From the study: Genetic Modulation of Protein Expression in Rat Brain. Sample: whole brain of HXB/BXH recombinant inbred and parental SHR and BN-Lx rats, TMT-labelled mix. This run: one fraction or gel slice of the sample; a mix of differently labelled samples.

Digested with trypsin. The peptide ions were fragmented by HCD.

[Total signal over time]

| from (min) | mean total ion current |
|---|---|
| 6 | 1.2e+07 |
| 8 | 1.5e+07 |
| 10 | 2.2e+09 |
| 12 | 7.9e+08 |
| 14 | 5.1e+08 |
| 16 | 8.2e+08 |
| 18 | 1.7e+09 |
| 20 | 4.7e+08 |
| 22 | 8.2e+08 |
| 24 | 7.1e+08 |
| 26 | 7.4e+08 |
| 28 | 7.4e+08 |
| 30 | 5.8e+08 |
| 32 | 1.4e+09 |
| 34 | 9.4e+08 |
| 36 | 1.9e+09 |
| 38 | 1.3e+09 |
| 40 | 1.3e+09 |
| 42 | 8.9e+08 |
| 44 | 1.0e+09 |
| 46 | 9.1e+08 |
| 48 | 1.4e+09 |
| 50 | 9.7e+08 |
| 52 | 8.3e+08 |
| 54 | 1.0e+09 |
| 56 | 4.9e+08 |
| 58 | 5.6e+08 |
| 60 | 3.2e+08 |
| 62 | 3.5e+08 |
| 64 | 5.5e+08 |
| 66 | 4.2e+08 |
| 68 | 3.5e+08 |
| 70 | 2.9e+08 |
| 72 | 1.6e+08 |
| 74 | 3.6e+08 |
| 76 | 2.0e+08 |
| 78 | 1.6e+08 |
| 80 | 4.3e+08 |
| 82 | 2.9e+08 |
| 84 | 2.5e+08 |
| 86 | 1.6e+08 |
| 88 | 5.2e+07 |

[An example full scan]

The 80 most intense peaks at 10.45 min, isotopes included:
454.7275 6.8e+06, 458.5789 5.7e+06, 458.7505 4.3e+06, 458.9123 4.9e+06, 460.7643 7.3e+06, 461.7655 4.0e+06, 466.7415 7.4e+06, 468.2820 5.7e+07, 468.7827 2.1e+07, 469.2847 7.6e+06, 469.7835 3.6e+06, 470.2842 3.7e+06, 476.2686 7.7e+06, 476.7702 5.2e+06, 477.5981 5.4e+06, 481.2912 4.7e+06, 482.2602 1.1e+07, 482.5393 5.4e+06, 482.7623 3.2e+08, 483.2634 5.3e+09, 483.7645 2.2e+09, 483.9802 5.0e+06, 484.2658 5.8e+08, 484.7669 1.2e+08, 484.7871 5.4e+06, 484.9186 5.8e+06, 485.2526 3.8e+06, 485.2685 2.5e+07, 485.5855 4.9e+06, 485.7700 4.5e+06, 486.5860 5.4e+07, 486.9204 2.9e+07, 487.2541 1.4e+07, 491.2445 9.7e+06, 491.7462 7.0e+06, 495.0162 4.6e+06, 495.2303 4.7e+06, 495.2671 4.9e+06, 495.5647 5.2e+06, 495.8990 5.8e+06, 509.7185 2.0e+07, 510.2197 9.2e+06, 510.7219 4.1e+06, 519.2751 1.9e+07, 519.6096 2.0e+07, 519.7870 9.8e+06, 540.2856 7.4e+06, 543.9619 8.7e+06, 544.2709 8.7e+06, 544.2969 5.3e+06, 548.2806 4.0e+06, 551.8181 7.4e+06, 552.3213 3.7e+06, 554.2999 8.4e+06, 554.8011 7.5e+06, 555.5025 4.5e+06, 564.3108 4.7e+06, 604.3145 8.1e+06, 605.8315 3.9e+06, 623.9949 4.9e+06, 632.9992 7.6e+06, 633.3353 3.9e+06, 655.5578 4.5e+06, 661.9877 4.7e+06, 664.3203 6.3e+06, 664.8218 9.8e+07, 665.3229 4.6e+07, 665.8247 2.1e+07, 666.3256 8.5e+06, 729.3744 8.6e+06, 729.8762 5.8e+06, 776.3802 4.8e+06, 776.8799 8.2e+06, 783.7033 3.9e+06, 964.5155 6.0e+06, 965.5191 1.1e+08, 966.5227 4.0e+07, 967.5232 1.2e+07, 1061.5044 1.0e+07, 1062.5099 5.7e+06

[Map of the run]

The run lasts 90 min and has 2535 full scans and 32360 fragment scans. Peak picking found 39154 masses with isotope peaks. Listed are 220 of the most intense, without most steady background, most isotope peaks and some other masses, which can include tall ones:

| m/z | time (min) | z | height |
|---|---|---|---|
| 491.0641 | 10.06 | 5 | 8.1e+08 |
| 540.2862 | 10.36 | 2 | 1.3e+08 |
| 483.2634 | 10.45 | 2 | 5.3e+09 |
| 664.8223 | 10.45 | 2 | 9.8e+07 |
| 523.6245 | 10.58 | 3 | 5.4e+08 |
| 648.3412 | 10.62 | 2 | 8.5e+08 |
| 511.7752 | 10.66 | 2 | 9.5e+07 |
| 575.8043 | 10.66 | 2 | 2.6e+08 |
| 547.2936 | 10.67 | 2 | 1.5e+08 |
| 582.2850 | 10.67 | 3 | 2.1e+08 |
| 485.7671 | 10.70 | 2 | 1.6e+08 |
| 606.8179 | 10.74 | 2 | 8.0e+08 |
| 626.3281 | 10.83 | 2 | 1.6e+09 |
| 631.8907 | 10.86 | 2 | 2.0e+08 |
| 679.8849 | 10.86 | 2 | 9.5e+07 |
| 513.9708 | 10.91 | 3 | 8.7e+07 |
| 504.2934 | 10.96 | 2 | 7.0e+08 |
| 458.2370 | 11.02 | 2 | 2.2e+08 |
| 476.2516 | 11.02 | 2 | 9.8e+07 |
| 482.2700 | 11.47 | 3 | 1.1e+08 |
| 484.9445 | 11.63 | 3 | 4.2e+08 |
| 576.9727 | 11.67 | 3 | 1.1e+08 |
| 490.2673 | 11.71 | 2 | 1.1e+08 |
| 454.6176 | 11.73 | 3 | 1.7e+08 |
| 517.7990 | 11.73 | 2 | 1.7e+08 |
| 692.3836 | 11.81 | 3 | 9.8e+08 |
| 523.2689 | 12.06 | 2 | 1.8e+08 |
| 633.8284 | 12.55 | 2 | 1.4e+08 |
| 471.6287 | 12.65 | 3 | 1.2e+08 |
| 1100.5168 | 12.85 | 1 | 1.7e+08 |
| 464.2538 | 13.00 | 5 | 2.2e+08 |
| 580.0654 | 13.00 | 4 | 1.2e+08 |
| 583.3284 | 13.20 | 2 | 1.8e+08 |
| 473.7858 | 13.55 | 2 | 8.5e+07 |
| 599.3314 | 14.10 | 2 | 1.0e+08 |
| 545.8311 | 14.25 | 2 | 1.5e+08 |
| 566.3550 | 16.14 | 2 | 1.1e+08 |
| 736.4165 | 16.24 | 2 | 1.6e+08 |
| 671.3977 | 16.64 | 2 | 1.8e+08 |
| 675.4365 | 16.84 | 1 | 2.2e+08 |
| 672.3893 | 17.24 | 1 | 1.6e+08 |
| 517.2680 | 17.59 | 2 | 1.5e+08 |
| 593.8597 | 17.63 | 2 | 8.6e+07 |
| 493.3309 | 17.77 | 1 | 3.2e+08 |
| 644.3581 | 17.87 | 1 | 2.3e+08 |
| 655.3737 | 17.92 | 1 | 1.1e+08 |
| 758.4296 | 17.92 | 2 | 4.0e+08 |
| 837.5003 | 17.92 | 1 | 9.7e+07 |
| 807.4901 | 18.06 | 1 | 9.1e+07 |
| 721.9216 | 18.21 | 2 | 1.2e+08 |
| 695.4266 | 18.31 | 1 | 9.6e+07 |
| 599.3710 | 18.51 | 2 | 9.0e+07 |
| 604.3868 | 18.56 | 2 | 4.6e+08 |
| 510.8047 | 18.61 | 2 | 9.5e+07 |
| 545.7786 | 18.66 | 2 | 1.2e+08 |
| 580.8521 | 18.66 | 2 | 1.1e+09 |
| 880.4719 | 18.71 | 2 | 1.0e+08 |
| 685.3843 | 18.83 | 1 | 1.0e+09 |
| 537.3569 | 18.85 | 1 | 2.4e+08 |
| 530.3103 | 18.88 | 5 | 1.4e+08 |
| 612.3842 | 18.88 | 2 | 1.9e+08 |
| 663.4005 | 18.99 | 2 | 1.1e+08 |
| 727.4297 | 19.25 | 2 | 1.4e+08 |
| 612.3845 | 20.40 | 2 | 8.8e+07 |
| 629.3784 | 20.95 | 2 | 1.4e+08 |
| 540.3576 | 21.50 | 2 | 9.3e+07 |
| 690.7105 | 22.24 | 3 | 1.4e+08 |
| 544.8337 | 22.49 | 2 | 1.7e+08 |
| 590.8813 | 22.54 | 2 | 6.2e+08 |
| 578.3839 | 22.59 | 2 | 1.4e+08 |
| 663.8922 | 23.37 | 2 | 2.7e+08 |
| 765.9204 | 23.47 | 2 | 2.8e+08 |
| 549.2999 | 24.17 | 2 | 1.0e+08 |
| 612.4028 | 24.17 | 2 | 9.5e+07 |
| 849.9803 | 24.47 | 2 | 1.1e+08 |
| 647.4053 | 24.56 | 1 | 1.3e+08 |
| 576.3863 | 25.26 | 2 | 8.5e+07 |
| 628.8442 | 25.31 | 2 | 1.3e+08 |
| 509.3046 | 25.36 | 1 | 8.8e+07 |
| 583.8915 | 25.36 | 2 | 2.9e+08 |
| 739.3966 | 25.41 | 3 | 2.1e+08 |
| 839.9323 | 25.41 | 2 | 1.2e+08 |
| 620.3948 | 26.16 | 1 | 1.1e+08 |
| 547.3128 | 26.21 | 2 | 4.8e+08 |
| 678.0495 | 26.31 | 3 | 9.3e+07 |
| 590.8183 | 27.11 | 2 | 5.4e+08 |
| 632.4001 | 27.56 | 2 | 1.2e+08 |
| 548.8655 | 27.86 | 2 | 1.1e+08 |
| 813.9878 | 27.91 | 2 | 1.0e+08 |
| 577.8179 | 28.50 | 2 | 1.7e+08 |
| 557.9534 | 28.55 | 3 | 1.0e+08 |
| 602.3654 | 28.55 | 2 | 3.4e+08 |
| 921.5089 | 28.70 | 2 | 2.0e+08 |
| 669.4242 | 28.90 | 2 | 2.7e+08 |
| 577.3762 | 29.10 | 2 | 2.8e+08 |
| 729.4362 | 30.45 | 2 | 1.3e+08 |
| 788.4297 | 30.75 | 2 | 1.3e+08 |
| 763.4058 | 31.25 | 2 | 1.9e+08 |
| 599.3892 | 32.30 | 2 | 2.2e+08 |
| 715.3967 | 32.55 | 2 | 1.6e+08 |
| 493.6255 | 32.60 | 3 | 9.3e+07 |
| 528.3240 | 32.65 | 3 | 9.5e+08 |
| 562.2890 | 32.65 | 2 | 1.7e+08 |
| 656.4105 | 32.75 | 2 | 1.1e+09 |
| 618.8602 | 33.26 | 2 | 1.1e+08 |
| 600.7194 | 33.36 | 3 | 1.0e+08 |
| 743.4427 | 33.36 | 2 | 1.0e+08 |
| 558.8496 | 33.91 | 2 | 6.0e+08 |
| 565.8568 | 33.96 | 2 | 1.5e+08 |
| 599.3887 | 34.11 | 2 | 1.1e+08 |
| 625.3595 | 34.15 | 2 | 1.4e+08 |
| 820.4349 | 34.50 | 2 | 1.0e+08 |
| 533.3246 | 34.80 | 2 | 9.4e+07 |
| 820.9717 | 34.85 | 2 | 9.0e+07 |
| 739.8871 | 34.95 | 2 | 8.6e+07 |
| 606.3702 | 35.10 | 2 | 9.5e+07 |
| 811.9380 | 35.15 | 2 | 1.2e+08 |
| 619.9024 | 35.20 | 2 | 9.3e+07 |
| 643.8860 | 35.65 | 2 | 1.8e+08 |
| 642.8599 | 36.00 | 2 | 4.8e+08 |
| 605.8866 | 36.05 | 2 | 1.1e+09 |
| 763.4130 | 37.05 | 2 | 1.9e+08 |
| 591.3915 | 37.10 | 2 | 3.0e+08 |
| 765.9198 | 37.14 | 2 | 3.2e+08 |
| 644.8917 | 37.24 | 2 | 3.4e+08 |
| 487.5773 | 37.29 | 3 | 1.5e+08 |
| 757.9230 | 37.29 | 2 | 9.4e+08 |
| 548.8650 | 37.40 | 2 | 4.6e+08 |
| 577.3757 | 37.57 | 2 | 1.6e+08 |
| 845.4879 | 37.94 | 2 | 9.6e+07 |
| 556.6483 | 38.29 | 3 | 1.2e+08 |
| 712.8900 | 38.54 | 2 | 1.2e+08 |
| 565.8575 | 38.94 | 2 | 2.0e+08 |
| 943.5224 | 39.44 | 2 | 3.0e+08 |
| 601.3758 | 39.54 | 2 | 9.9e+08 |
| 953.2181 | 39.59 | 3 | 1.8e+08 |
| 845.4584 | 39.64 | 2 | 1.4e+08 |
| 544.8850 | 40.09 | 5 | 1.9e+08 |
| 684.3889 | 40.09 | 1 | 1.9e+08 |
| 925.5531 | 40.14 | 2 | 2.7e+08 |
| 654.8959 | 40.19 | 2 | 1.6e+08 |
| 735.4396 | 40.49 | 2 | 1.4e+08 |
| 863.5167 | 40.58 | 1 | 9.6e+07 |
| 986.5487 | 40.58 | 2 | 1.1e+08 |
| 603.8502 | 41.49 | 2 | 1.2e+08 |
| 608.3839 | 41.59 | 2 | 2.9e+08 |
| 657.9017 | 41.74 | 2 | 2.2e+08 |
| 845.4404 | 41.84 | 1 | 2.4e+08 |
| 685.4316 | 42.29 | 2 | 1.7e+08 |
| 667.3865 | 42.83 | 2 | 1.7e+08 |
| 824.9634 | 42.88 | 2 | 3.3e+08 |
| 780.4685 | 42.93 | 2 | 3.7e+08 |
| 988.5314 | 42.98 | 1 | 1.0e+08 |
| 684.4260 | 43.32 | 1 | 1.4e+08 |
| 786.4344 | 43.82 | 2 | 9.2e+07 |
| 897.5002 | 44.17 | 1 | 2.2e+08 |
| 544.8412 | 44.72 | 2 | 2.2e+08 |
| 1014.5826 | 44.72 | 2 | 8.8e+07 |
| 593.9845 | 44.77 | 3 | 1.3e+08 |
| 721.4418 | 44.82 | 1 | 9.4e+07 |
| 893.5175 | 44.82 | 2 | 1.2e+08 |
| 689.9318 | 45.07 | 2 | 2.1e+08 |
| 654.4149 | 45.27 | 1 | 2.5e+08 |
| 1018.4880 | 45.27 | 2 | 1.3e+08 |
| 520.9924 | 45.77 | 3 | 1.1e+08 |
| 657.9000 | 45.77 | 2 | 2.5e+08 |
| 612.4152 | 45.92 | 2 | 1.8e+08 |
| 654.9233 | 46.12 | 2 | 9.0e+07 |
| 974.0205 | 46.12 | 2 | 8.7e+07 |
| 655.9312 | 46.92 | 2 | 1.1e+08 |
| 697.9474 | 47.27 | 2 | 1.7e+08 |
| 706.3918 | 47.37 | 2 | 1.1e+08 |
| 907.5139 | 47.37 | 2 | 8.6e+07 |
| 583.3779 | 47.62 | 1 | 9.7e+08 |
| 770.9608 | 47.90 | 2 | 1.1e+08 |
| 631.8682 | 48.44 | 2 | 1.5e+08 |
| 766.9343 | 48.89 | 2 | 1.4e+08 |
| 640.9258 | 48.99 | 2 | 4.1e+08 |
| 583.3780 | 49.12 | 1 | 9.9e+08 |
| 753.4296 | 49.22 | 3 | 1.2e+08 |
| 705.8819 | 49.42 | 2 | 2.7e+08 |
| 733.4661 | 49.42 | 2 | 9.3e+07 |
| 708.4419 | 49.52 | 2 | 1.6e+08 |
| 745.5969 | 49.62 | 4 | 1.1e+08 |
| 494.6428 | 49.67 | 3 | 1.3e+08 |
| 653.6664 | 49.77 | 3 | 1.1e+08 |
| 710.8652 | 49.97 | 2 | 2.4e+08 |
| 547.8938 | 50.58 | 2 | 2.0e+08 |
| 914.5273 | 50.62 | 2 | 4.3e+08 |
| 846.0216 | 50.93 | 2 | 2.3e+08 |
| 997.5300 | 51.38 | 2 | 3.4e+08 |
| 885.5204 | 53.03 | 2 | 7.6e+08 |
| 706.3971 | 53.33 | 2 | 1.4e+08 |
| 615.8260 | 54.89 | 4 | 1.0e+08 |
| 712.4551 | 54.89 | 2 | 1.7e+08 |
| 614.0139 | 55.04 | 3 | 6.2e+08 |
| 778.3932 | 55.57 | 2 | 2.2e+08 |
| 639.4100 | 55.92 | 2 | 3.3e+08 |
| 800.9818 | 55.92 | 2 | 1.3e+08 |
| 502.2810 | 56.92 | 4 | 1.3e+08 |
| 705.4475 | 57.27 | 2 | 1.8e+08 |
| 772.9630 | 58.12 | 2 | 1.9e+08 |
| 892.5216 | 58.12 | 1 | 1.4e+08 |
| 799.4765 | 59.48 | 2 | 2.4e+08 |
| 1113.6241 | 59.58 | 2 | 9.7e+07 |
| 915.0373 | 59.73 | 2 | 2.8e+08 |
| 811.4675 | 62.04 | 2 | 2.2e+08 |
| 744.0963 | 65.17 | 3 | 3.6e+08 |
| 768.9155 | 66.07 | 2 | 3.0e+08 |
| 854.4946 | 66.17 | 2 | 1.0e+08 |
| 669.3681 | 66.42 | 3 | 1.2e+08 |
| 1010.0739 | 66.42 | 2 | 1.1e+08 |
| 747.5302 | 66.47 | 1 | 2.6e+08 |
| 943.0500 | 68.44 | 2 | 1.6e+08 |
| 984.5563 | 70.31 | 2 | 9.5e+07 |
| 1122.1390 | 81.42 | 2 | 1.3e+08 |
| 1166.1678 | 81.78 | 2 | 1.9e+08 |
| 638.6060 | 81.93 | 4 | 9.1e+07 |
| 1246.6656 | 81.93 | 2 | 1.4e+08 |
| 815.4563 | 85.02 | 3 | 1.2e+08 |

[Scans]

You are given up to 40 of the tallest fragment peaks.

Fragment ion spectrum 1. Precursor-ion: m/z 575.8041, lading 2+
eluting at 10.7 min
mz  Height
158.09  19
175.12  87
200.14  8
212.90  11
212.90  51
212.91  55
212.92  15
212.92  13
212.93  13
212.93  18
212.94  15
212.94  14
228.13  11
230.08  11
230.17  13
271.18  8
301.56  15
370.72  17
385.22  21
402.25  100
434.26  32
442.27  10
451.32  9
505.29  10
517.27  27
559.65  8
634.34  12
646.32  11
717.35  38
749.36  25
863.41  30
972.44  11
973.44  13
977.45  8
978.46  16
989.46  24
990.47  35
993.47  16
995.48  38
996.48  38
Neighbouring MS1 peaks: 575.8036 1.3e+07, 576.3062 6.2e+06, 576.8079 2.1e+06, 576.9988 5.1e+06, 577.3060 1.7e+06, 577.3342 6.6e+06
Ion assignments: y1 175.12, y3 402.25, y4 517.27, y5 646.32, y6 717.35, b1 434.26, b2 505.29, b3 634.34, b4 749.36, b5 863.41, y1-NH3 158.09, y2-NH3 271.18, y3-NH3 385.22, internal-NL-CO 200.14, internal-NL 228.13, internal-DN 230.08
Best match: (+304.21)-EAEDNLR
Match confidence: low
Runners-up: (+304.21)-EAEDNIR, low
Mass alone cannot separate the I and L versions.

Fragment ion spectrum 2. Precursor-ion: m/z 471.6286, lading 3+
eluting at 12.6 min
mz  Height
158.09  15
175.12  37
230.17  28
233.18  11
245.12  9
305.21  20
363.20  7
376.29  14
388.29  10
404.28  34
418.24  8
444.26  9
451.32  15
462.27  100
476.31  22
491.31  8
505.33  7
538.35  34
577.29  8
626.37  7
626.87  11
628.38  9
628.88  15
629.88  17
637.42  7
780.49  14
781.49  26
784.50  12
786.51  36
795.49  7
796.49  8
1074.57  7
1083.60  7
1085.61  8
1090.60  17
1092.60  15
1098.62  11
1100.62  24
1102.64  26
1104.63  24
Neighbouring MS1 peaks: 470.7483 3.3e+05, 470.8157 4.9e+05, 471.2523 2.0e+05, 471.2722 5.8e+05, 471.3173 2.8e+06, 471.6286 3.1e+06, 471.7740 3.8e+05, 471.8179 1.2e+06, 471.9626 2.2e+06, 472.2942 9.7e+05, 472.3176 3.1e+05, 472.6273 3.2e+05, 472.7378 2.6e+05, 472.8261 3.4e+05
Ion assignments: y1 175.12, y3 363.20, y4 462.27, y5 577.29, b3++ 476.31, y1-NH3 158.09, y2-NH3 245.12, y4-H2O 444.26, intact tag 305.21
Best match: (+304.21)-K(+304.21)VDVTSR
Match confidence: high

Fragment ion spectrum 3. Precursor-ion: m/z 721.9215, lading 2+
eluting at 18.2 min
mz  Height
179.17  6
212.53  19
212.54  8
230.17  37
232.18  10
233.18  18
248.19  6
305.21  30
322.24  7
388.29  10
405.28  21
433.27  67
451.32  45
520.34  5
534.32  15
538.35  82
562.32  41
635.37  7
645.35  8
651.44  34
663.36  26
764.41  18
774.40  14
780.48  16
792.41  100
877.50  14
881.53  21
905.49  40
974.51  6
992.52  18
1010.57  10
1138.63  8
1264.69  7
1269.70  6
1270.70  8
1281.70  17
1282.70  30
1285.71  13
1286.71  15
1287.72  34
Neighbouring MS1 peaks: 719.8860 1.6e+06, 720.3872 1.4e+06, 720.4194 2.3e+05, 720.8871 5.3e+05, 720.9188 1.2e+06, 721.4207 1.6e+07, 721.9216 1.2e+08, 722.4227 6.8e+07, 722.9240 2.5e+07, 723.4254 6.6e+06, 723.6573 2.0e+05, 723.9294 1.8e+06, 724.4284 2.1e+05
Ion assignments: y1 451.32, y2 538.35, y3 651.44, y4 780.48, y5 881.53, y6 1010.57, b1 433.27, b2 562.32, b3 663.36, b4 792.41, b5 905.49, b6 992.52, y2-H2O 520.34, b3-H2O 645.35, b4-H2O 774.40, b6-H2O 974.51, a1 405.28, a2 534.32, a3 635.37, a4 764.41, a5 877.50, intact tag 305.21
Best match: (+304.21)-QETEISK(+304.21)
Match confidence: very high

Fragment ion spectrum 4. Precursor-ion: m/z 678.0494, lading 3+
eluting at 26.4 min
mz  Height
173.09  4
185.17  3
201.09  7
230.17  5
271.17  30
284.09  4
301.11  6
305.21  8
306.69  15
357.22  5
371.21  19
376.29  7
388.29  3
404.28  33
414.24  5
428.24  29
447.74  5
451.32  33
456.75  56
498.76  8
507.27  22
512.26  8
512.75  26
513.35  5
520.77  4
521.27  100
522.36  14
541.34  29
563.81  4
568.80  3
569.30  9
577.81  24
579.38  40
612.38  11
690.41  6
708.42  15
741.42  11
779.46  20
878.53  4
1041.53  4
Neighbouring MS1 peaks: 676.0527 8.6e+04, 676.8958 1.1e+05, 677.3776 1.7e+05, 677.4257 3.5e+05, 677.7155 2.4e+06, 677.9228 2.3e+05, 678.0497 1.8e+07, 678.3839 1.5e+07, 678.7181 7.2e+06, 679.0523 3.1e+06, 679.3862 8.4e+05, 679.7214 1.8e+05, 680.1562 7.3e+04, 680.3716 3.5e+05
Ion assignments: y1 451.32, y2 522.36, y3 579.38, y4 708.42, y5 779.46, y6 878.53, b1 404.28, b2 541.34, b2++ 271.17, b3 612.38, b3++ 306.69, b4 741.42, b4++ 371.21, b5++ 428.24, b6++ 456.75, b7 1041.53, b7++ 521.27, b8++ 577.81, y4-H2O 690.41, b6-H2O++ 447.74, b7-H2O++ 512.26, b7-NH3++ 512.75, b8-H2O++ 568.80, b8-NH3++ 569.30, a1 376.29, a2 513.35, internal-AE-CO 173.09, internal-AE 201.09, internal-ENG 301.11, intact tag 305.21
Best match: (+304.21)-VHAENGELVAEGAK(+304.21)
Match confidence: very high

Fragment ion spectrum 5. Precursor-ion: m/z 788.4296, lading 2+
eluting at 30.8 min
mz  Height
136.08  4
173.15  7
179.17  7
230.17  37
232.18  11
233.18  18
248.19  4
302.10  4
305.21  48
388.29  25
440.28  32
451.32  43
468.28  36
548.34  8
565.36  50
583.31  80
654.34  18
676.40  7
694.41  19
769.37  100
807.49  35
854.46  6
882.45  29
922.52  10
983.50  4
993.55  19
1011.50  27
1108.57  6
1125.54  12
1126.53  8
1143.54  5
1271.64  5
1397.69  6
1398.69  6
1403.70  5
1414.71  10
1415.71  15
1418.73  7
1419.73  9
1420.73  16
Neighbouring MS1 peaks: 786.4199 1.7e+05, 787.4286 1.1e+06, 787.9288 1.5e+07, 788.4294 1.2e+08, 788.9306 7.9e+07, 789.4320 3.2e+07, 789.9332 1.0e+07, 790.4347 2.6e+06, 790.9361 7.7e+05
Ion assignments: y1 451.32, y2 565.36, y3 694.41, y4 807.49, y5 922.52, y6 993.55, y7 1108.57, b1 468.28, b2 583.31, b3 654.34, b4 769.37, b5 882.45, b6 1011.50, b7 1125.54, y2-NH3 548.34, y3-H2O 676.40, a1 440.28, a5 854.46, a6 983.50, internal-DAD 302.10, imm. Y 136.08, intact tag 305.21
Best match: (+304.21)-YDADLENK(+304.21)
Match confidence: very high

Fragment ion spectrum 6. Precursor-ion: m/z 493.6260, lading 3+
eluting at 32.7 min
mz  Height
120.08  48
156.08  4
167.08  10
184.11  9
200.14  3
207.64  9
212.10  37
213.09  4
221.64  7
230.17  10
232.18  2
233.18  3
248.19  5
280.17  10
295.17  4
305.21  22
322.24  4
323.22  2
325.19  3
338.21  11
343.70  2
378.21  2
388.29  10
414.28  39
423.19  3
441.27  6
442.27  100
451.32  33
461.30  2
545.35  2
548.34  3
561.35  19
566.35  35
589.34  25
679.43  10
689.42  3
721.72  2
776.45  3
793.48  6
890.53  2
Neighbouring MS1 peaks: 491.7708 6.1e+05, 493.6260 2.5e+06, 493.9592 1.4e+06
Ion assignments: y1 451.32, y2 566.35, y3 679.43, y4 793.48, y5 890.53, b1 442.27, b1++ 221.64, b2 589.34, b2++ 295.17, b3++ 343.70, y2-H2O 548.34, y4-NH3 776.45, a1 414.28, a2 561.35, internal-PN-CO 184.11, internal-PN 212.10, internal-PNI 325.19, imm. F 120.08, intact tag 305.21
Best match: (+304.21)-HFPNIDK(+304.21)
Match confidence: very high

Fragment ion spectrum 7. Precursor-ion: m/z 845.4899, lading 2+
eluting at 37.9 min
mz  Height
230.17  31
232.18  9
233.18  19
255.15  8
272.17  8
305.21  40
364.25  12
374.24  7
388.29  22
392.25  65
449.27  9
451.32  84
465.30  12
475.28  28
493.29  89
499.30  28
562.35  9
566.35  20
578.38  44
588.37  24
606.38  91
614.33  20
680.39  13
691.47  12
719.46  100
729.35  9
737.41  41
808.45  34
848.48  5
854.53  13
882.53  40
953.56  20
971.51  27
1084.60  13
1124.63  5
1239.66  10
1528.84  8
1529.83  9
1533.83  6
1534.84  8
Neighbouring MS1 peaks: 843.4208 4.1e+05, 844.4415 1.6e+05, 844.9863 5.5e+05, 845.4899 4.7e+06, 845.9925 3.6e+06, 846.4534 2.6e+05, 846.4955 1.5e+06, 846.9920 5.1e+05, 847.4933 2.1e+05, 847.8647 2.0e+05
Ion assignments: y1 451.32, y2 566.35, y3 680.39, y4 737.41, y5 808.45, y6 971.51, y7 1084.60, b1 392.25, b2 493.29, b3 606.38, b4 719.46, b5 882.53, b6 953.56, b8 1124.63, b9 1239.66, b2-H2O 475.28, b3-H2O 588.37, a1 364.25, a2 465.30, a3 578.38, a4 691.47, a5 854.53, intact tag 305.21
Best match: (+304.21)-STILYAGNDK(+304.21)
Match confidence: very high

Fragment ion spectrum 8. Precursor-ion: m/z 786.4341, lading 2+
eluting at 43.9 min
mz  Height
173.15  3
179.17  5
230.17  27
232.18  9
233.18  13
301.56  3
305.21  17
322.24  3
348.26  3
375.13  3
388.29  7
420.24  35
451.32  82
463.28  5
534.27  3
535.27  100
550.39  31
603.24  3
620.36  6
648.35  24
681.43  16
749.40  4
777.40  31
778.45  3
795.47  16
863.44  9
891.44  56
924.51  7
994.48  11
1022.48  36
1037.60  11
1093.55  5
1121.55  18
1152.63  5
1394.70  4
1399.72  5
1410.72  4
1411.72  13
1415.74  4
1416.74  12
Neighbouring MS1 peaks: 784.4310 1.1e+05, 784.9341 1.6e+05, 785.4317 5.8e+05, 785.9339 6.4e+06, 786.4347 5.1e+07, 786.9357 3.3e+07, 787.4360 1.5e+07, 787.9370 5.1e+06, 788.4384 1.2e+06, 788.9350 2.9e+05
Ion assignments: y1 451.32, y2 550.39, y3 681.43, y4 795.47, y5 924.51, y6 1037.60, y7 1152.63, b1 420.24, b2 535.27, b3 648.35, b4 777.40, b5 891.44, b6 1022.48, b7 1121.55, y4-NH3 778.45, a3 620.36, a4 749.40, a5 863.44, a6 994.48, a7 1093.55, internal-ENM 375.13, intact tag 305.21
Best match: (+304.21)-DDIENMVK(+304.21)
Match confidence: very high

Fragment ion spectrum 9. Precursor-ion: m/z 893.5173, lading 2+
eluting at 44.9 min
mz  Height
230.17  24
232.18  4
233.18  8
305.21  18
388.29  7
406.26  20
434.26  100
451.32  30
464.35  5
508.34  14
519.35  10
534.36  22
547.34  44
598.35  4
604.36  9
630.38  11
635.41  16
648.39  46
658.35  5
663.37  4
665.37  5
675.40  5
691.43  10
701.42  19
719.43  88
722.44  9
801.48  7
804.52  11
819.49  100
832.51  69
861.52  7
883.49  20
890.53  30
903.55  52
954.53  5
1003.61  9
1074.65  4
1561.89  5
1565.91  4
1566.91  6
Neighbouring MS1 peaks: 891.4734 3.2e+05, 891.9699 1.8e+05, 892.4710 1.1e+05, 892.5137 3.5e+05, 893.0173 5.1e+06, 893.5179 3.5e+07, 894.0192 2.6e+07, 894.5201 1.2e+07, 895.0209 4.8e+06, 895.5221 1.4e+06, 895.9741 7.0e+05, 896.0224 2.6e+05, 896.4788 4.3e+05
Ion assignments: y1 451.32, y2 598.35, y5 883.49, y6 954.53, b1 434.26, b2 547.34, b3 648.39, b4 719.43, b5 832.51, b6 903.55, y2-CH4SO 534.36, y3-CH4SO 635.41, y4-CH4SO 722.44, y5-CH4SO 819.49, y6-CH4SO 890.53, y7-CH4SO 1003.61, y8-CH4SO 1074.65, b3-H2O 630.38, b4-H2O 701.42, a1 406.26, a2 519.35, a4 691.43, a5 804.52, precursor-CH4SO++ 861.52, intact tag 305.21
Best match: (+304.21)-EITALAPSTM(+15.99)K(+304.21)
Match confidence: very high

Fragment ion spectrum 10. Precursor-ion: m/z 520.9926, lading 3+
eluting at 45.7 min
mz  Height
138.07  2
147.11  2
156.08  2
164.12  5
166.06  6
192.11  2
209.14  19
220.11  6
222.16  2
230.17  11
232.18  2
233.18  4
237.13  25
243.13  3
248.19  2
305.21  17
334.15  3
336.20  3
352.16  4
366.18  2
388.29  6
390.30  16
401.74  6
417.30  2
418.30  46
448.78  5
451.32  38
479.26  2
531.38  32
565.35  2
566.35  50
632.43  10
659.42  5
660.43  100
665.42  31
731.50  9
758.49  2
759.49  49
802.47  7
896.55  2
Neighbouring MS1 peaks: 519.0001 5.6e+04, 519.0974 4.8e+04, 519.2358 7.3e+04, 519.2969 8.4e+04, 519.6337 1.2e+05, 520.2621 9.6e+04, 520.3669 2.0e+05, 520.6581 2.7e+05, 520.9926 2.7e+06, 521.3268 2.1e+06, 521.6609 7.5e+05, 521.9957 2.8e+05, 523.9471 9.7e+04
Ion assignments: y1 451.32, y2 566.35, y3 665.42, y4 802.47, y4++ 401.74, b1 418.30, b2 531.38, b3 660.43, b4 759.49, b5 896.55, b5++ 448.78, a1 390.30, a3 632.43, a4 731.50, internal-VH-CO 209.14, internal-VH 237.13, internal-IE 243.13, internal-VHV 336.20, internal-HVD 352.16, internal-EVH 366.18, internal-IEVH 479.26, intact tag 305.21
Best match: (+304.21)-IIEVHVDK(+304.21)
Match confidence: moderate
Runners-up: (+304.21)-ILEVHVDK(+304.21), very low
Mass alone cannot separate the I and L versions.

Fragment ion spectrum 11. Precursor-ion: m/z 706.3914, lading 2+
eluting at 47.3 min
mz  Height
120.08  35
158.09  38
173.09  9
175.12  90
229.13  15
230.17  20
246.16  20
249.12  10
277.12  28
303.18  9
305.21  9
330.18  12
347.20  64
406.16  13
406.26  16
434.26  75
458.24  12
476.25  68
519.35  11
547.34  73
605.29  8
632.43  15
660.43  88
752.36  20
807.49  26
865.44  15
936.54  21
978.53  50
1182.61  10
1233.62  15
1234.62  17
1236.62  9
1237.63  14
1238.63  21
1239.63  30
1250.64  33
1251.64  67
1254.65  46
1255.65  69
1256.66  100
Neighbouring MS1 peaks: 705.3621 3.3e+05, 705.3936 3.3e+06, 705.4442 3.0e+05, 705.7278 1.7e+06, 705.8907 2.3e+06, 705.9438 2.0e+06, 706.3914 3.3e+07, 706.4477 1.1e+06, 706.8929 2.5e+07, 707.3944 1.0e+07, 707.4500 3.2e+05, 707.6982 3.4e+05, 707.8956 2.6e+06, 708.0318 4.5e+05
Ion assignments: y1 175.12, y2 246.16, y3 347.20, y4 476.25, y5 605.29, y6 752.36, y7 865.44, y8 978.53, b1 434.26, b2 547.34, b3 660.43, b4 807.49, b5 936.54, y1-NH3 158.09, y2-NH3 229.13, y3-NH3 330.18, y4-H2O 458.24, a1 406.26, a2 519.35, a3 632.43, internal-TA 173.09, internal-FE-CO 249.12, internal-FE 277.12, internal-FEE 406.16, imm. F 120.08, intact tag 305.21
Best match: (+304.21)-ELIFEETAR
Match confidence: very high

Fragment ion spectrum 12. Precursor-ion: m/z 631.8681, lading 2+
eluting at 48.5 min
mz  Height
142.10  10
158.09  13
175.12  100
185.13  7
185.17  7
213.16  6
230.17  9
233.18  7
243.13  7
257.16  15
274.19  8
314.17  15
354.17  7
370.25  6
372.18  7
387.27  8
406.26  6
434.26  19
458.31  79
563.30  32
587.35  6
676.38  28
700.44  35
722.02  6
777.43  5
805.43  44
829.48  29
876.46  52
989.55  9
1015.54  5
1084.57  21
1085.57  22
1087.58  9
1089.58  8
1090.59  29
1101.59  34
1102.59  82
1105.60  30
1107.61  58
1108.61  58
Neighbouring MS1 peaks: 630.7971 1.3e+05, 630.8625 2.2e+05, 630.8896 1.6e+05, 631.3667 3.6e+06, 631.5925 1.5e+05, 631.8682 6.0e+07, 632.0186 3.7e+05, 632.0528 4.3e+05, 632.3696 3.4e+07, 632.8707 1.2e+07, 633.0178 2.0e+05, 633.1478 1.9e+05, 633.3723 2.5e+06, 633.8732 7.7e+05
Ion assignments: y1 175.12, y2 274.19, y3 387.27, y4 458.31, y5 587.35, y6 700.44, y7 829.48, b1 434.26, b2 563.30, b3 676.38, b4 805.43, b5 876.46, b6 989.55, y1-NH3 158.09, y2-NH3 257.16, y3-NH3 370.25, a1 406.26, a4 777.43, internal-AL 185.13, internal-LV-CO 185.17, internal-LV 213.16, internal-EL 243.13, internal-LEA 314.17, internal-ELE-H2O 354.17, internal-ELE 372.18
Best match: (+304.21)-EELEALVR
Match confidence: high
Runners-up: (+304.21)-EELEAIVR, very low
Mass alone cannot separate the I and L versions.

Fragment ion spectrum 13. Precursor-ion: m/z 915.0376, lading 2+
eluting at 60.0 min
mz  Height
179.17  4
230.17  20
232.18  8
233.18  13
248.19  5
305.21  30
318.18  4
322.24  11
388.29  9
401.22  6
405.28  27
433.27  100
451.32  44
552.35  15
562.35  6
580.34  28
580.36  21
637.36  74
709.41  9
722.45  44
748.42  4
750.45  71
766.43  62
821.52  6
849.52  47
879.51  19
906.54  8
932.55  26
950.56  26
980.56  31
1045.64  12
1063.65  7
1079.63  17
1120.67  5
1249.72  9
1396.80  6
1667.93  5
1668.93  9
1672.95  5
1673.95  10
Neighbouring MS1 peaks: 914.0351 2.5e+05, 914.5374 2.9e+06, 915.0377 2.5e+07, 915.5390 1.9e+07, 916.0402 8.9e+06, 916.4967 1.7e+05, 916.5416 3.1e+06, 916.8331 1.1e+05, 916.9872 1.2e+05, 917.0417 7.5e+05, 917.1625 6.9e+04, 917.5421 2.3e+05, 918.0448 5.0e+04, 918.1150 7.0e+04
Ion assignments: y1 451.32, y2 580.36, y3 709.41, y4 766.43, y5 879.51, y6 980.56, y7 1079.63, y10 1396.80, b1 433.27, b2 580.34, b3 637.36, b4 750.45, b5 849.52, b6 950.56, b7 1063.65, b8 1120.67, y2-H2O 562.35, y4-H2O 748.42, b6-H2O 932.55, b7-H2O 1045.64, a1 405.28, a2 552.35, a4 722.45, a5 821.52, internal-FGI 318.18, intact tag 305.21
Best match: (+304.21)-QFGIVTIGEEK(+304.21)
Match confidence: very high

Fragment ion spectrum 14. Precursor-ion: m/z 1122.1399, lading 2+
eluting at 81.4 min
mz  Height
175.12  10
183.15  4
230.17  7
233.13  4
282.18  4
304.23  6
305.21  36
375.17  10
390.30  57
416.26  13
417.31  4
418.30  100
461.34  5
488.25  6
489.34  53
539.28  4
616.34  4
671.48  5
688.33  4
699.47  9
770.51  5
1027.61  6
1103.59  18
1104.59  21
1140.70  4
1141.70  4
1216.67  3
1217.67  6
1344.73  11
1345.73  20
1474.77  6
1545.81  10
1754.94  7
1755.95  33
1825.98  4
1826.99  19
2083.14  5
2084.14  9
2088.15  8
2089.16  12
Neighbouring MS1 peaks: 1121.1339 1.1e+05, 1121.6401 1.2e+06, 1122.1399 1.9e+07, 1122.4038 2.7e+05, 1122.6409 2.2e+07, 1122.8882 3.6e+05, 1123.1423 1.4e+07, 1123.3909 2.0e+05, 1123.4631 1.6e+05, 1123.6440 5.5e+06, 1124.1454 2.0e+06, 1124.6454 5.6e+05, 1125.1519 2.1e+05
Ion assignments: y1 175.12, y3 416.26, y5 616.34, y9 1103.59, y10 1216.67, y12 1344.73, y16 1754.94, y17 1825.98, b1 418.30, b2 489.34, b4 699.47, b5 770.51, b8 1027.61, b9 1140.70, a1 390.30, a2 461.34, a4 671.48, internal-APL 282.18, internal-PYN 375.17, internal-LPYN 488.25, internal-PLAEGA 539.28, internal-PYNLAE 688.33, intact tag 305.21, y9 13C 1104.59, b9 13C 1141.70
Best match: (+304.21)-IAPLAEGALPYNLAELQR
Match confidence: very high

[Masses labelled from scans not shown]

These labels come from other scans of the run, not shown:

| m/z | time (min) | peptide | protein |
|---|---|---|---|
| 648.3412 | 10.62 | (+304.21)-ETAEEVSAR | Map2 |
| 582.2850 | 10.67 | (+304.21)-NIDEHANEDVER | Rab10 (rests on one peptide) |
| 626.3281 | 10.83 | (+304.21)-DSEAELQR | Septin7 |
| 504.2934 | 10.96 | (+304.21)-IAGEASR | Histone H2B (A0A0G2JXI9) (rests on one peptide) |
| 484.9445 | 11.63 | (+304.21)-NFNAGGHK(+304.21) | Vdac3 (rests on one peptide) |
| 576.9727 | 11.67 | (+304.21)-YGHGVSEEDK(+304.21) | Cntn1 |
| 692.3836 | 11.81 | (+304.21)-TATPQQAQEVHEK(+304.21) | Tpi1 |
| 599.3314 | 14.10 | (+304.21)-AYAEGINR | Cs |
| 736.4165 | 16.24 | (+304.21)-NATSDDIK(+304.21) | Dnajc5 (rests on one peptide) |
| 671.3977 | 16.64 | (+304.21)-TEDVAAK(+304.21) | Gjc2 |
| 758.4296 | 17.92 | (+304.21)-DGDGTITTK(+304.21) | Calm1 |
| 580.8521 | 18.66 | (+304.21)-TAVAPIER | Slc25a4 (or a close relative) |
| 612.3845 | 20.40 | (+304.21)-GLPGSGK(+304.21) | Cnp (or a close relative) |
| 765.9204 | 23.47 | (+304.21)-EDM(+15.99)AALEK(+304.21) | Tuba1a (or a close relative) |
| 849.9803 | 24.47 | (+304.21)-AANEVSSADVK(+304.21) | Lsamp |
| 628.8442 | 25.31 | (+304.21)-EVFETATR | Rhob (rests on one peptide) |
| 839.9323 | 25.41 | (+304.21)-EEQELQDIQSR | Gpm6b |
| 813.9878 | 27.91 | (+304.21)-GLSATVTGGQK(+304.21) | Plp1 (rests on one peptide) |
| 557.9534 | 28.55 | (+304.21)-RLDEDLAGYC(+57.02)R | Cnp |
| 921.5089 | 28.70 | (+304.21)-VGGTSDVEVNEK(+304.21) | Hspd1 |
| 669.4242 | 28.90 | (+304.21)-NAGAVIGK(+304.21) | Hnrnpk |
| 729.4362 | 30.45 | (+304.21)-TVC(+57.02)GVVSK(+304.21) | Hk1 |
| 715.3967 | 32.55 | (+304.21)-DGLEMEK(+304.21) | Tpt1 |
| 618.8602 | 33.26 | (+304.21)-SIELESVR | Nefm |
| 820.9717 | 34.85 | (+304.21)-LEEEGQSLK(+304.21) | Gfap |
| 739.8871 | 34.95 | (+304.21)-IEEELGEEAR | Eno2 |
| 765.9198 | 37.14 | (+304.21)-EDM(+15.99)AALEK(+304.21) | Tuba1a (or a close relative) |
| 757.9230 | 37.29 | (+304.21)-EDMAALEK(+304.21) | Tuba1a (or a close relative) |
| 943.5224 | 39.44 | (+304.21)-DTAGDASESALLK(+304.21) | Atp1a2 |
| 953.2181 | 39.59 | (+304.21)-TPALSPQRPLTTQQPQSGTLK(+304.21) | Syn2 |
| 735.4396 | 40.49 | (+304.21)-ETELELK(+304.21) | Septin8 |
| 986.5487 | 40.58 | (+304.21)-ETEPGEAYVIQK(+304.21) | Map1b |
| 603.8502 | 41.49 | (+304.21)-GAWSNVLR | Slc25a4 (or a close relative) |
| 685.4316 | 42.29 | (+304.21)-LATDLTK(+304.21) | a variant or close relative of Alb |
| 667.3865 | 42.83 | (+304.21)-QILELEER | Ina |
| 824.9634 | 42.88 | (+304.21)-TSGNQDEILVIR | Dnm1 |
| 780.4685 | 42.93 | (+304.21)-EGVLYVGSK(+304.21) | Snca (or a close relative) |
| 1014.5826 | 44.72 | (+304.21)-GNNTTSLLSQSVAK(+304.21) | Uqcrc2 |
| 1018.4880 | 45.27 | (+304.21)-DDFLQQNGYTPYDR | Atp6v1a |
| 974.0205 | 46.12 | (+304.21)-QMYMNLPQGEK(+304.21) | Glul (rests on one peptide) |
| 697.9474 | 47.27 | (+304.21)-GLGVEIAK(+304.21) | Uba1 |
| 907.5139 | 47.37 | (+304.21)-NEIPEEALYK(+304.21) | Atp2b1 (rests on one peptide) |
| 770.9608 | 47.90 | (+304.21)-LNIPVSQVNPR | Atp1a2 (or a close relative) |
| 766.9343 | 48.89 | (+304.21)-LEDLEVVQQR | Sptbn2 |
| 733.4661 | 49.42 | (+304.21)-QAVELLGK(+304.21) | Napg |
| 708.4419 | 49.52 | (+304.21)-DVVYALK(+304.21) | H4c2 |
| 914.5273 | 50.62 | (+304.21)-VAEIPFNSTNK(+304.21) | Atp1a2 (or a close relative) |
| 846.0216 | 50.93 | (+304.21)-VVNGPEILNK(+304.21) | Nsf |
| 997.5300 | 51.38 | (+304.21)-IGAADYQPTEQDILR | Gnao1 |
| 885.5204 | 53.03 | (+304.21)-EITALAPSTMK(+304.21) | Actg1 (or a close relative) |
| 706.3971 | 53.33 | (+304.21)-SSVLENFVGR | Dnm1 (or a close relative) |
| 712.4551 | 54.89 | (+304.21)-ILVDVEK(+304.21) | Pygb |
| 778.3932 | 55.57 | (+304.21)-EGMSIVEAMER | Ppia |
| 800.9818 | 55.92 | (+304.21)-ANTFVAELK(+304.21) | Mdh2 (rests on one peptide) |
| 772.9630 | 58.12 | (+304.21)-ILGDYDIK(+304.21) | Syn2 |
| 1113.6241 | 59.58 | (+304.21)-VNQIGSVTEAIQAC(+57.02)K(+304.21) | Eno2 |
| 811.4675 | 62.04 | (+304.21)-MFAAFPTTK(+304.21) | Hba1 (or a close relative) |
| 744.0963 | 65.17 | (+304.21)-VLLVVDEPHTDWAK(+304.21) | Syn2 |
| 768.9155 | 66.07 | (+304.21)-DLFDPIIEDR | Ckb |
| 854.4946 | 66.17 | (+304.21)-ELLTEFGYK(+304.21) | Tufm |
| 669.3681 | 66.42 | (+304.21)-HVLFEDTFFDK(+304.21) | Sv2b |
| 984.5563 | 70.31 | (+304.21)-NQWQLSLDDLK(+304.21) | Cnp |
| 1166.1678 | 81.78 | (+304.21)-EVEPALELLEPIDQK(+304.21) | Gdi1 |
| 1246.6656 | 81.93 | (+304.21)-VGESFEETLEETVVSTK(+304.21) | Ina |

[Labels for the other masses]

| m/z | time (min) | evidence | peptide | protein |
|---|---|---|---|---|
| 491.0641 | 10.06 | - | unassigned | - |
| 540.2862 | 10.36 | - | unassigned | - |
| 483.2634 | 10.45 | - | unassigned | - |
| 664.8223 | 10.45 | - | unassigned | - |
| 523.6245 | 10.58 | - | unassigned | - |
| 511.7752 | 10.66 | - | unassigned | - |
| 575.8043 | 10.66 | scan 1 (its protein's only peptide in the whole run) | (+304.21)-EAEDNLR (I or L uncertain) | Nars1 (rests on one peptide) |
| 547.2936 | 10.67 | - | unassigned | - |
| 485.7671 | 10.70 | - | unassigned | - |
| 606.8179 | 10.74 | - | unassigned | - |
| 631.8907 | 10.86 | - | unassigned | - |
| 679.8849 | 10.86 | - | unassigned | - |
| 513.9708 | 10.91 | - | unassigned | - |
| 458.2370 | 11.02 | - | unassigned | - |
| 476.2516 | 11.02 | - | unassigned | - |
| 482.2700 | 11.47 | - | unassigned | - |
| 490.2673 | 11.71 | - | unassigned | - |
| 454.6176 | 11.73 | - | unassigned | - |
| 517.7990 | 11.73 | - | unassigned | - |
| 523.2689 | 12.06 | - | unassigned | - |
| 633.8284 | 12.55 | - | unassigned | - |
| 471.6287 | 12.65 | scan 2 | (+304.21)-K(+304.21)VDVTSR | Sh3gl2 |
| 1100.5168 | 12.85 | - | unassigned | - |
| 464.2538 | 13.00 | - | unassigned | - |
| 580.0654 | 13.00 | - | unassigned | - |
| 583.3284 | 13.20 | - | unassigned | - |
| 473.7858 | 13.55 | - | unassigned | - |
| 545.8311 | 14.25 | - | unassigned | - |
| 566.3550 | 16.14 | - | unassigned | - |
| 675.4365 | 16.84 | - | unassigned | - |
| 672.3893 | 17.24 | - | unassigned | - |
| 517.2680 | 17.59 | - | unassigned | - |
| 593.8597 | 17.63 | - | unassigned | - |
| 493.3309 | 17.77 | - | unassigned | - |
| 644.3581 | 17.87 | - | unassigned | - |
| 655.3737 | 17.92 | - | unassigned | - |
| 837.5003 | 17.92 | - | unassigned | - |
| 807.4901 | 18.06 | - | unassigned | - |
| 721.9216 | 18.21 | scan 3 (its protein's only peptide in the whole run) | (+304.21)-QETEISK(+304.21) | Necap1 (rests on one peptide) |
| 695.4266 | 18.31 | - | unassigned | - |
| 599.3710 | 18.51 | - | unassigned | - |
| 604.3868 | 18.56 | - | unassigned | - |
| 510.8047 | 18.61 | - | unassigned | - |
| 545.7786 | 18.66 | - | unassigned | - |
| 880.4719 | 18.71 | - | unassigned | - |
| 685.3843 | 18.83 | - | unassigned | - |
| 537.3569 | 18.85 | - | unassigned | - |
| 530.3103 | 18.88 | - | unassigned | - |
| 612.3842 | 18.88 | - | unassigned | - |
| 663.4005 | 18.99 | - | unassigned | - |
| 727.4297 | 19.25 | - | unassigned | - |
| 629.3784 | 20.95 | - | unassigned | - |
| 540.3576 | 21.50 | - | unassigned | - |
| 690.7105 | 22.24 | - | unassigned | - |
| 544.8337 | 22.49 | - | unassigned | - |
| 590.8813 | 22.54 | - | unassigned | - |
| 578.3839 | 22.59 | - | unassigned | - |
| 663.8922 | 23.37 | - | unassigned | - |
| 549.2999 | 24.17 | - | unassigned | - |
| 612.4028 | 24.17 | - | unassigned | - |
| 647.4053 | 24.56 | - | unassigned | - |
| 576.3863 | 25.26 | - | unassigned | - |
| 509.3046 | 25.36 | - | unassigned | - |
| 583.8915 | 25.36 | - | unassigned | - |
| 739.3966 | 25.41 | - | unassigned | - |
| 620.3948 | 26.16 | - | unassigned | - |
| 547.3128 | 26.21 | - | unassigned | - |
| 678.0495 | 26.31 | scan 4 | (+304.21)-VHAENGELVAEGAK(+304.21) | Dpysl5 |
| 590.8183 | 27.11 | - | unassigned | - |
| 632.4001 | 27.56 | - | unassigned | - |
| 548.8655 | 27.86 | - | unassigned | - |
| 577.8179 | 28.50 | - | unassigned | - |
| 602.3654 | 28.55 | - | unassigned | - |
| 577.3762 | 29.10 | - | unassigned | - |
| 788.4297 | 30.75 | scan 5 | (+304.21)-YDADLENK(+304.21) | Tagln3 |
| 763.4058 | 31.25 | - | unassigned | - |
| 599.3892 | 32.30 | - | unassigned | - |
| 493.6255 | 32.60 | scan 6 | (+304.21)-HFPNIDK(+304.21) | Dync1h1 |
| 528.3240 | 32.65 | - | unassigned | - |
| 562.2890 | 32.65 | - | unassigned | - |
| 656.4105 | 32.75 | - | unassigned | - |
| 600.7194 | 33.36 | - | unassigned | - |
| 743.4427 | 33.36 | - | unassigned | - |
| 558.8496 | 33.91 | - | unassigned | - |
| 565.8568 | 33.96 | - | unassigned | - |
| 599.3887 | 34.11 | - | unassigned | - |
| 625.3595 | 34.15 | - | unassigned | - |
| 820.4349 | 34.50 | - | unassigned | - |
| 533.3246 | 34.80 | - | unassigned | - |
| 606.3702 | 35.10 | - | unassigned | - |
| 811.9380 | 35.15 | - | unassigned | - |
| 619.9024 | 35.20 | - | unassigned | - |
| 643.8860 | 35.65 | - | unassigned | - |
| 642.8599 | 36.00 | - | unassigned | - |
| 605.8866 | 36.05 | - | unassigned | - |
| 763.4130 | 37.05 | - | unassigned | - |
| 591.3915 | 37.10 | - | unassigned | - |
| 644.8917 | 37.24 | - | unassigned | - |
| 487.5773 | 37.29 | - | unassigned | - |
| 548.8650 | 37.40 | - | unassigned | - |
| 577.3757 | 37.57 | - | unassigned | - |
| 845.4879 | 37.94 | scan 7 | (+304.21)-STILYAGNDK(+304.21) | Ntm (or a close relative) |
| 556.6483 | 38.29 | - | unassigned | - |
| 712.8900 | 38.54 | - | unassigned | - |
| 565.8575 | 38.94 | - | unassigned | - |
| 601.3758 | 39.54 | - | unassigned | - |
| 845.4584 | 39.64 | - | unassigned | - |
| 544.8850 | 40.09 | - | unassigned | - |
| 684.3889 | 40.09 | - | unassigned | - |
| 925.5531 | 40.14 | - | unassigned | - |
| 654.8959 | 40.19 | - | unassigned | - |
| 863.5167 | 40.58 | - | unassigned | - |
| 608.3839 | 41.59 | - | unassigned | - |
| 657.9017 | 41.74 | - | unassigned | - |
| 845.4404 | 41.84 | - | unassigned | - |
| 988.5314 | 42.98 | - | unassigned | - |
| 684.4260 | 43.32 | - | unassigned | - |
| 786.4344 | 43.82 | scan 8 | (+304.21)-DDIENMVK(+304.21) | Hspa9 |
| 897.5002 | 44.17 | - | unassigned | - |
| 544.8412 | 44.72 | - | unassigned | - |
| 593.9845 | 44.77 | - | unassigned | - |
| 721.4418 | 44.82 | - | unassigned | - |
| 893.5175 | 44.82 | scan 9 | (+304.21)-EITALAPSTM(+15.99)K(+304.21) | Actg1 (or a close relative) |
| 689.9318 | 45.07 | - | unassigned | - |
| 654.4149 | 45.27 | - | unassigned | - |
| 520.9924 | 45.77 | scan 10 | (+304.21)-IIEVHVDK(+304.21) (I or L uncertain) | Dnaja2 |
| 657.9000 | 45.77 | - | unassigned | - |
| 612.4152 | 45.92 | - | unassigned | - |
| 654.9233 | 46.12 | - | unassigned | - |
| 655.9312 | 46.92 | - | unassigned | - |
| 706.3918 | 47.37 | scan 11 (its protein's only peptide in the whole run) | (+304.21)-ELIFEETAR | Mapk1 (rests on one peptide) |
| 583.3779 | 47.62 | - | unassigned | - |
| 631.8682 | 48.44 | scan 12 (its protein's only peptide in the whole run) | (+304.21)-EELEALVR | Dpysl4 (rests on one peptide) |
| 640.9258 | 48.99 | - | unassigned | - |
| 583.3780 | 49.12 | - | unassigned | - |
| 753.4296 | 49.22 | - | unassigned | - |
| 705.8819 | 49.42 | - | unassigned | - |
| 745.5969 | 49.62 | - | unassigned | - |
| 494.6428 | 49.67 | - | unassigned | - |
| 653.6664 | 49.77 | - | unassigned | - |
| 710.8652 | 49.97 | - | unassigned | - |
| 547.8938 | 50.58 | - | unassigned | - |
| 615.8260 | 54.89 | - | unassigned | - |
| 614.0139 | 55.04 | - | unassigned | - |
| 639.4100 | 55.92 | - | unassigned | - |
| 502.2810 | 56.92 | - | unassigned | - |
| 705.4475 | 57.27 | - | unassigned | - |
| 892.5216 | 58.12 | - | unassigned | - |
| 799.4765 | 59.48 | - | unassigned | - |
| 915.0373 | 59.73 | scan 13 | (+304.21)-QFGIVTIGEEK(+304.21) | Gpm6a |
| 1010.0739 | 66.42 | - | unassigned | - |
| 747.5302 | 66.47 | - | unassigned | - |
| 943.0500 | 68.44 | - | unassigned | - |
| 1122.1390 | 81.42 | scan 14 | (+304.21)-IAPLAEGALPYNLAELQR | Slc25a12 |
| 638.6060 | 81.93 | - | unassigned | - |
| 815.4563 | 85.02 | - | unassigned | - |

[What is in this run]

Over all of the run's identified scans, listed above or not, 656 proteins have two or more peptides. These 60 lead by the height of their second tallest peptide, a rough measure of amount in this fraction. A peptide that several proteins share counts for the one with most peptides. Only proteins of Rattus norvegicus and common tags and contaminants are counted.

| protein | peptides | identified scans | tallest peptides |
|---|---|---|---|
| Sodium/potassium-transporting ATPase subunit alpha-2 (Atp1a2, P06686) | 8 | 23 | 4.3e+08 3.0e+08 1.1e+08 |
| Tubulin alpha-1A chain (Tuba1a, P68370) (or a close relative) | 10 | 75 | 9.4e+08 2.2e+08 1.5e+08 |
| Synapsin-2 (Syn2, Q63537) | 7 | 30 | 3.6e+08 1.9e+08 1.8e+08 |
| Dynamin-1 (Dnm1, P21575) | 10 | 21 | 3.3e+08 1.4e+08 1.2e+08 |
| Alpha-internexin (Ina, P23565) | 3 | 10 | 1.7e+08 1.4e+08 2.0e+07 |
| ADP/ATP translocase 1 (Slc25a4, Q05962) | 3 | 11 | 1.1e+09 1.2e+08 6.1e+06 |
| ATP synthase F(1) complex catalytic subunit beta, mitochondrial (Atp5f1b, P10719) | 8 | 36 | 1.6e+08 1.1e+08 5.2e+07 |
| 2',3'-cyclic-nucleotide 3'-phosphodiesterase (Cnp, P13233) | 5 | 16 | 1.0e+08 9.5e+07 8.8e+07 |
| Gamma-enolase (Eno2, P07323) | 3 | 13 | 9.7e+07 8.6e+07 1.3e+06 |
| Microtubule-associated protein 2 (Map2, P15146) | 10 | 20 | 8.5e+08 7.8e+07 4.9e+07 |
| Myelin basic protein (Mbp, P02688) | 6 | 25 | 2.4e+08 6.1e+07 1.2e+07 |
| S-adenosylhomocysteine hydrolase-like protein 1 (Ahcyl1, B5DFN2) | 5 | 13 | 6.9e+07 5.8e+07 1.9e+07 |
| Glycogen phosphorylase, brain form (Pygb, P53534) | 6 | 8 | 1.7e+08 5.7e+07 2.6e+07 |
| Spectrin beta chain (Sptbn1, A6JQC5) | 15 | 52 | 6.8e+07 5.5e+07 3.3e+07 |
| Hexokinase-1 (Hk1, P05708) | 7 | 14 | 1.3e+08 5.4e+07 1.0e+07 |
| Glial fibrillary acidic protein (Gfap, P47819) | 6 | 16 | 9.0e+07 5.0e+07 3.1e+07 |
| Microtubule-associated protein 6 (Map6, Q63560) | 7 | 16 | 5.3e+07 4.9e+07 4.1e+07 |
| Actin, cytoplasmic 2 (Actg1, P63259) (or a close relative) | 8 | 66 | 7.6e+08 4.6e+07 8.9e+06 |
| Spectrin beta chain, non-erythrocytic 2 (Sptbn2, Q9QWN8) | 6 | 9 | 1.4e+08 4.6e+07 3.1e+07 |
| Triosephosphate isomerase (Tpi1, P48500) | 3 | 15 | 9.8e+08 4.5e+07 1.1e+07 |
| Endoplasmin (Hsp90b1, Q66HD0) | 3 | 4 | 4.4e+07 4.4e+07 1.6e+07 |
| Glycoprotein m6b (Gpm6b, A0A0G2JZB8) | 2 | 11 | 1.2e+08 4.3e+07 |
| Electrogenic aspartate/glutamate antiporter SLC25A12, mitochondrial (Slc25a12, F1LX07) | 3 | 8 | 1.3e+08 4.1e+07 6.6e+06 |
| Stress-70 protein, mitochondrial (Hspa9, P48721) | 5 | 13 | 9.2e+07 4.0e+07 1.1e+07 |
| Serine/threonine-protein phosphatase 2A 55 kDa regulatory subunit B alpha isoform (Ppp2r2a, P36876) | 3 | 6 | 4.4e+07 3.8e+07 3.8e+06 |
| Contactin-1 (Cntn1, Q63198) | 5 | 10 | 1.1e+08 3.7e+07 7.0e+06 |
| F-actin-capping protein subunit alpha-2 (Capza2, Q3T1K5) | 2 | 10 | 4.5e+07 3.7e+07 |
| Secernin-1 (Scrn1, Q6AY84) | 2 | 11 | 4.7e+07 3.6e+07 |
| Vesicle-fusing ATPase (Nsf, Q9QUL6) | 6 | 20 | 2.3e+08 3.5e+07 3.4e+07 |
| Non-selective voltage-gated ion channel VDAC2 (Vdac2, P81155) | 3 | 8 | 5.3e+07 3.5e+07 1.4e+07 |
| AP-2 complex subunit beta (Ap2b1, P62944) | 4 | 7 | 5.1e+07 3.5e+07 1.0e+07 |
| Protein phosphatase 3 catalytic subunit alpha (Ppp3ca, P63329) | 4 | 10 | 6.8e+07 3.4e+07 4.8e+06 |
| Neuronal membrane glycoprotein M6-a (Gpm6a, Q812E9) | 2 | 9 | 2.8e+08 3.4e+07 |
| Cytochrome b-c1 complex subunit 2, mitochondrial (Uqcrc2, P32551) | 4 | 9 | 8.8e+07 3.3e+07 5.0e+06 |
| Dihydropyrimidinase-related protein 5 (Dpysl5, Q9JHU0) | 4 | 10 | 9.3e+07 3.2e+07 5.7e+05 |
| 60 kDa heat shock protein, mitochondrial (Hspd1, P63039) | 8 | 34 | 2.0e+08 3.1e+07 2.7e+07 |
| Synaptotagmin-1 (Syt1, P21707) | 2 | 12 | 6.7e+07 3.1e+07 |
| Oxidation resistance protein 1 (Oxr1, A0A0G2K7Y2) | 4 | 6 | 3.3e+07 3.1e+07 9.9e+06 |
| Calnexin (Canx, P35565) | 6 | 10 | 3.6e+07 3.0e+07 2.6e+07 |
| ATP-citrate synthase (Acly, P16638) | 5 | 10 | 4.3e+07 3.0e+07 2.8e+07 |
| Microtubule-associated protein 1A (Map1a, P34926) | 5 | 13 | 4.2e+07 2.9e+07 6.1e+06 |
| Sodium/potassium-transporting ATPase subunit alpha-1 (Atp1a1, P06685) | 3 | 15 | 4.8e+07 2.8e+07 1.9e+06 |
| Heat shock cognate 71 kDa protein (Hspa8, P63018) | 7 | 33 | 1.4e+08 2.6e+07 2.2e+07 |
| Dihydropyrimidinase-related protein 2 (Dpysl2, A0A8I6ANE0) | 8 | 17 | 1.1e+08 2.4e+07 2.7e+06 |
| Guanine nucleotide-binding protein G(o) subunit alpha (Gnao1, P59215) | 6 | 14 | 3.4e+08 2.4e+07 4.9e+06 |
| Microtubule-associated protein 1B (Map1b, P15205) | 5 | 11 | 1.1e+08 2.4e+07 2.0e+06 |
| Protein bassoon (Bsn, O88778) | 4 | 7 | 2.6e+07 2.3e+07 7.5e+06 |
| Calmodulin-1 (Calm1, P0DP29) | 3 | 83 | 4.0e+08 2.2e+07 4.0e+05 |
| Cytoplasmic dynein 1 heavy chain 1 (Dync1h1, P38650) | 13 | 19 | 9.3e+07 2.2e+07 9.1e+06 |
| Heat shock 70 kDa protein 4 (Hspa4, O88600) | 3 | 9 | 5.7e+07 2.2e+07 8.0e+06 |
| V-type proton ATPase subunit C 1 (Atp6v1c1, Q5FVI6) | 2 | 5 | 2.7e+07 2.1e+07 |
| Elongation factor 1-alpha 1 (Eef1a1, P62630) | 2 | 6 | 6.7e+08 2.0e+07 |
| Plectin (Plec, P30427) | 12 | 16 | 7.6e+07 1.9e+07 1.9e+07 |
| Unconventional myosin-Va (Myo5a, Q9QYF3) | 8 | 14 | 2.3e+07 1.9e+07 3.1e+06 |
| Tubulin beta-5 chain (Tubb5, P69897) | 12 | 58 | 3.3e+07 1.8e+07 1.1e+07 |
| Albumin (Alb, P02770) | 11 | 20 | 1.7e+08 1.7e+07 4.0e+06 |
| Alpha-actinin-4 (Actn4, Q9QXQ0) | 2 | 7 | 2.8e+07 1.7e+07 |
| Heterogeneous nuclear ribonucleoproteins A2/B1 (Hnrnpa2b1, A7VJC2) | 2 | 3 | 2.6e+07 1.7e+07 |
| Spectrin alpha chain, non-erythrocytic 1 (Sptan1, P16086) | 13 | 31 | 1.2e+08 1.6e+07 9.9e+06 |
| Heterogeneous nuclear ribonucleoprotein A3 (Hnrnpa3, Q6URK4) | 4 | 16 | 4.5e+07 1.6e+07 7.1e+06 |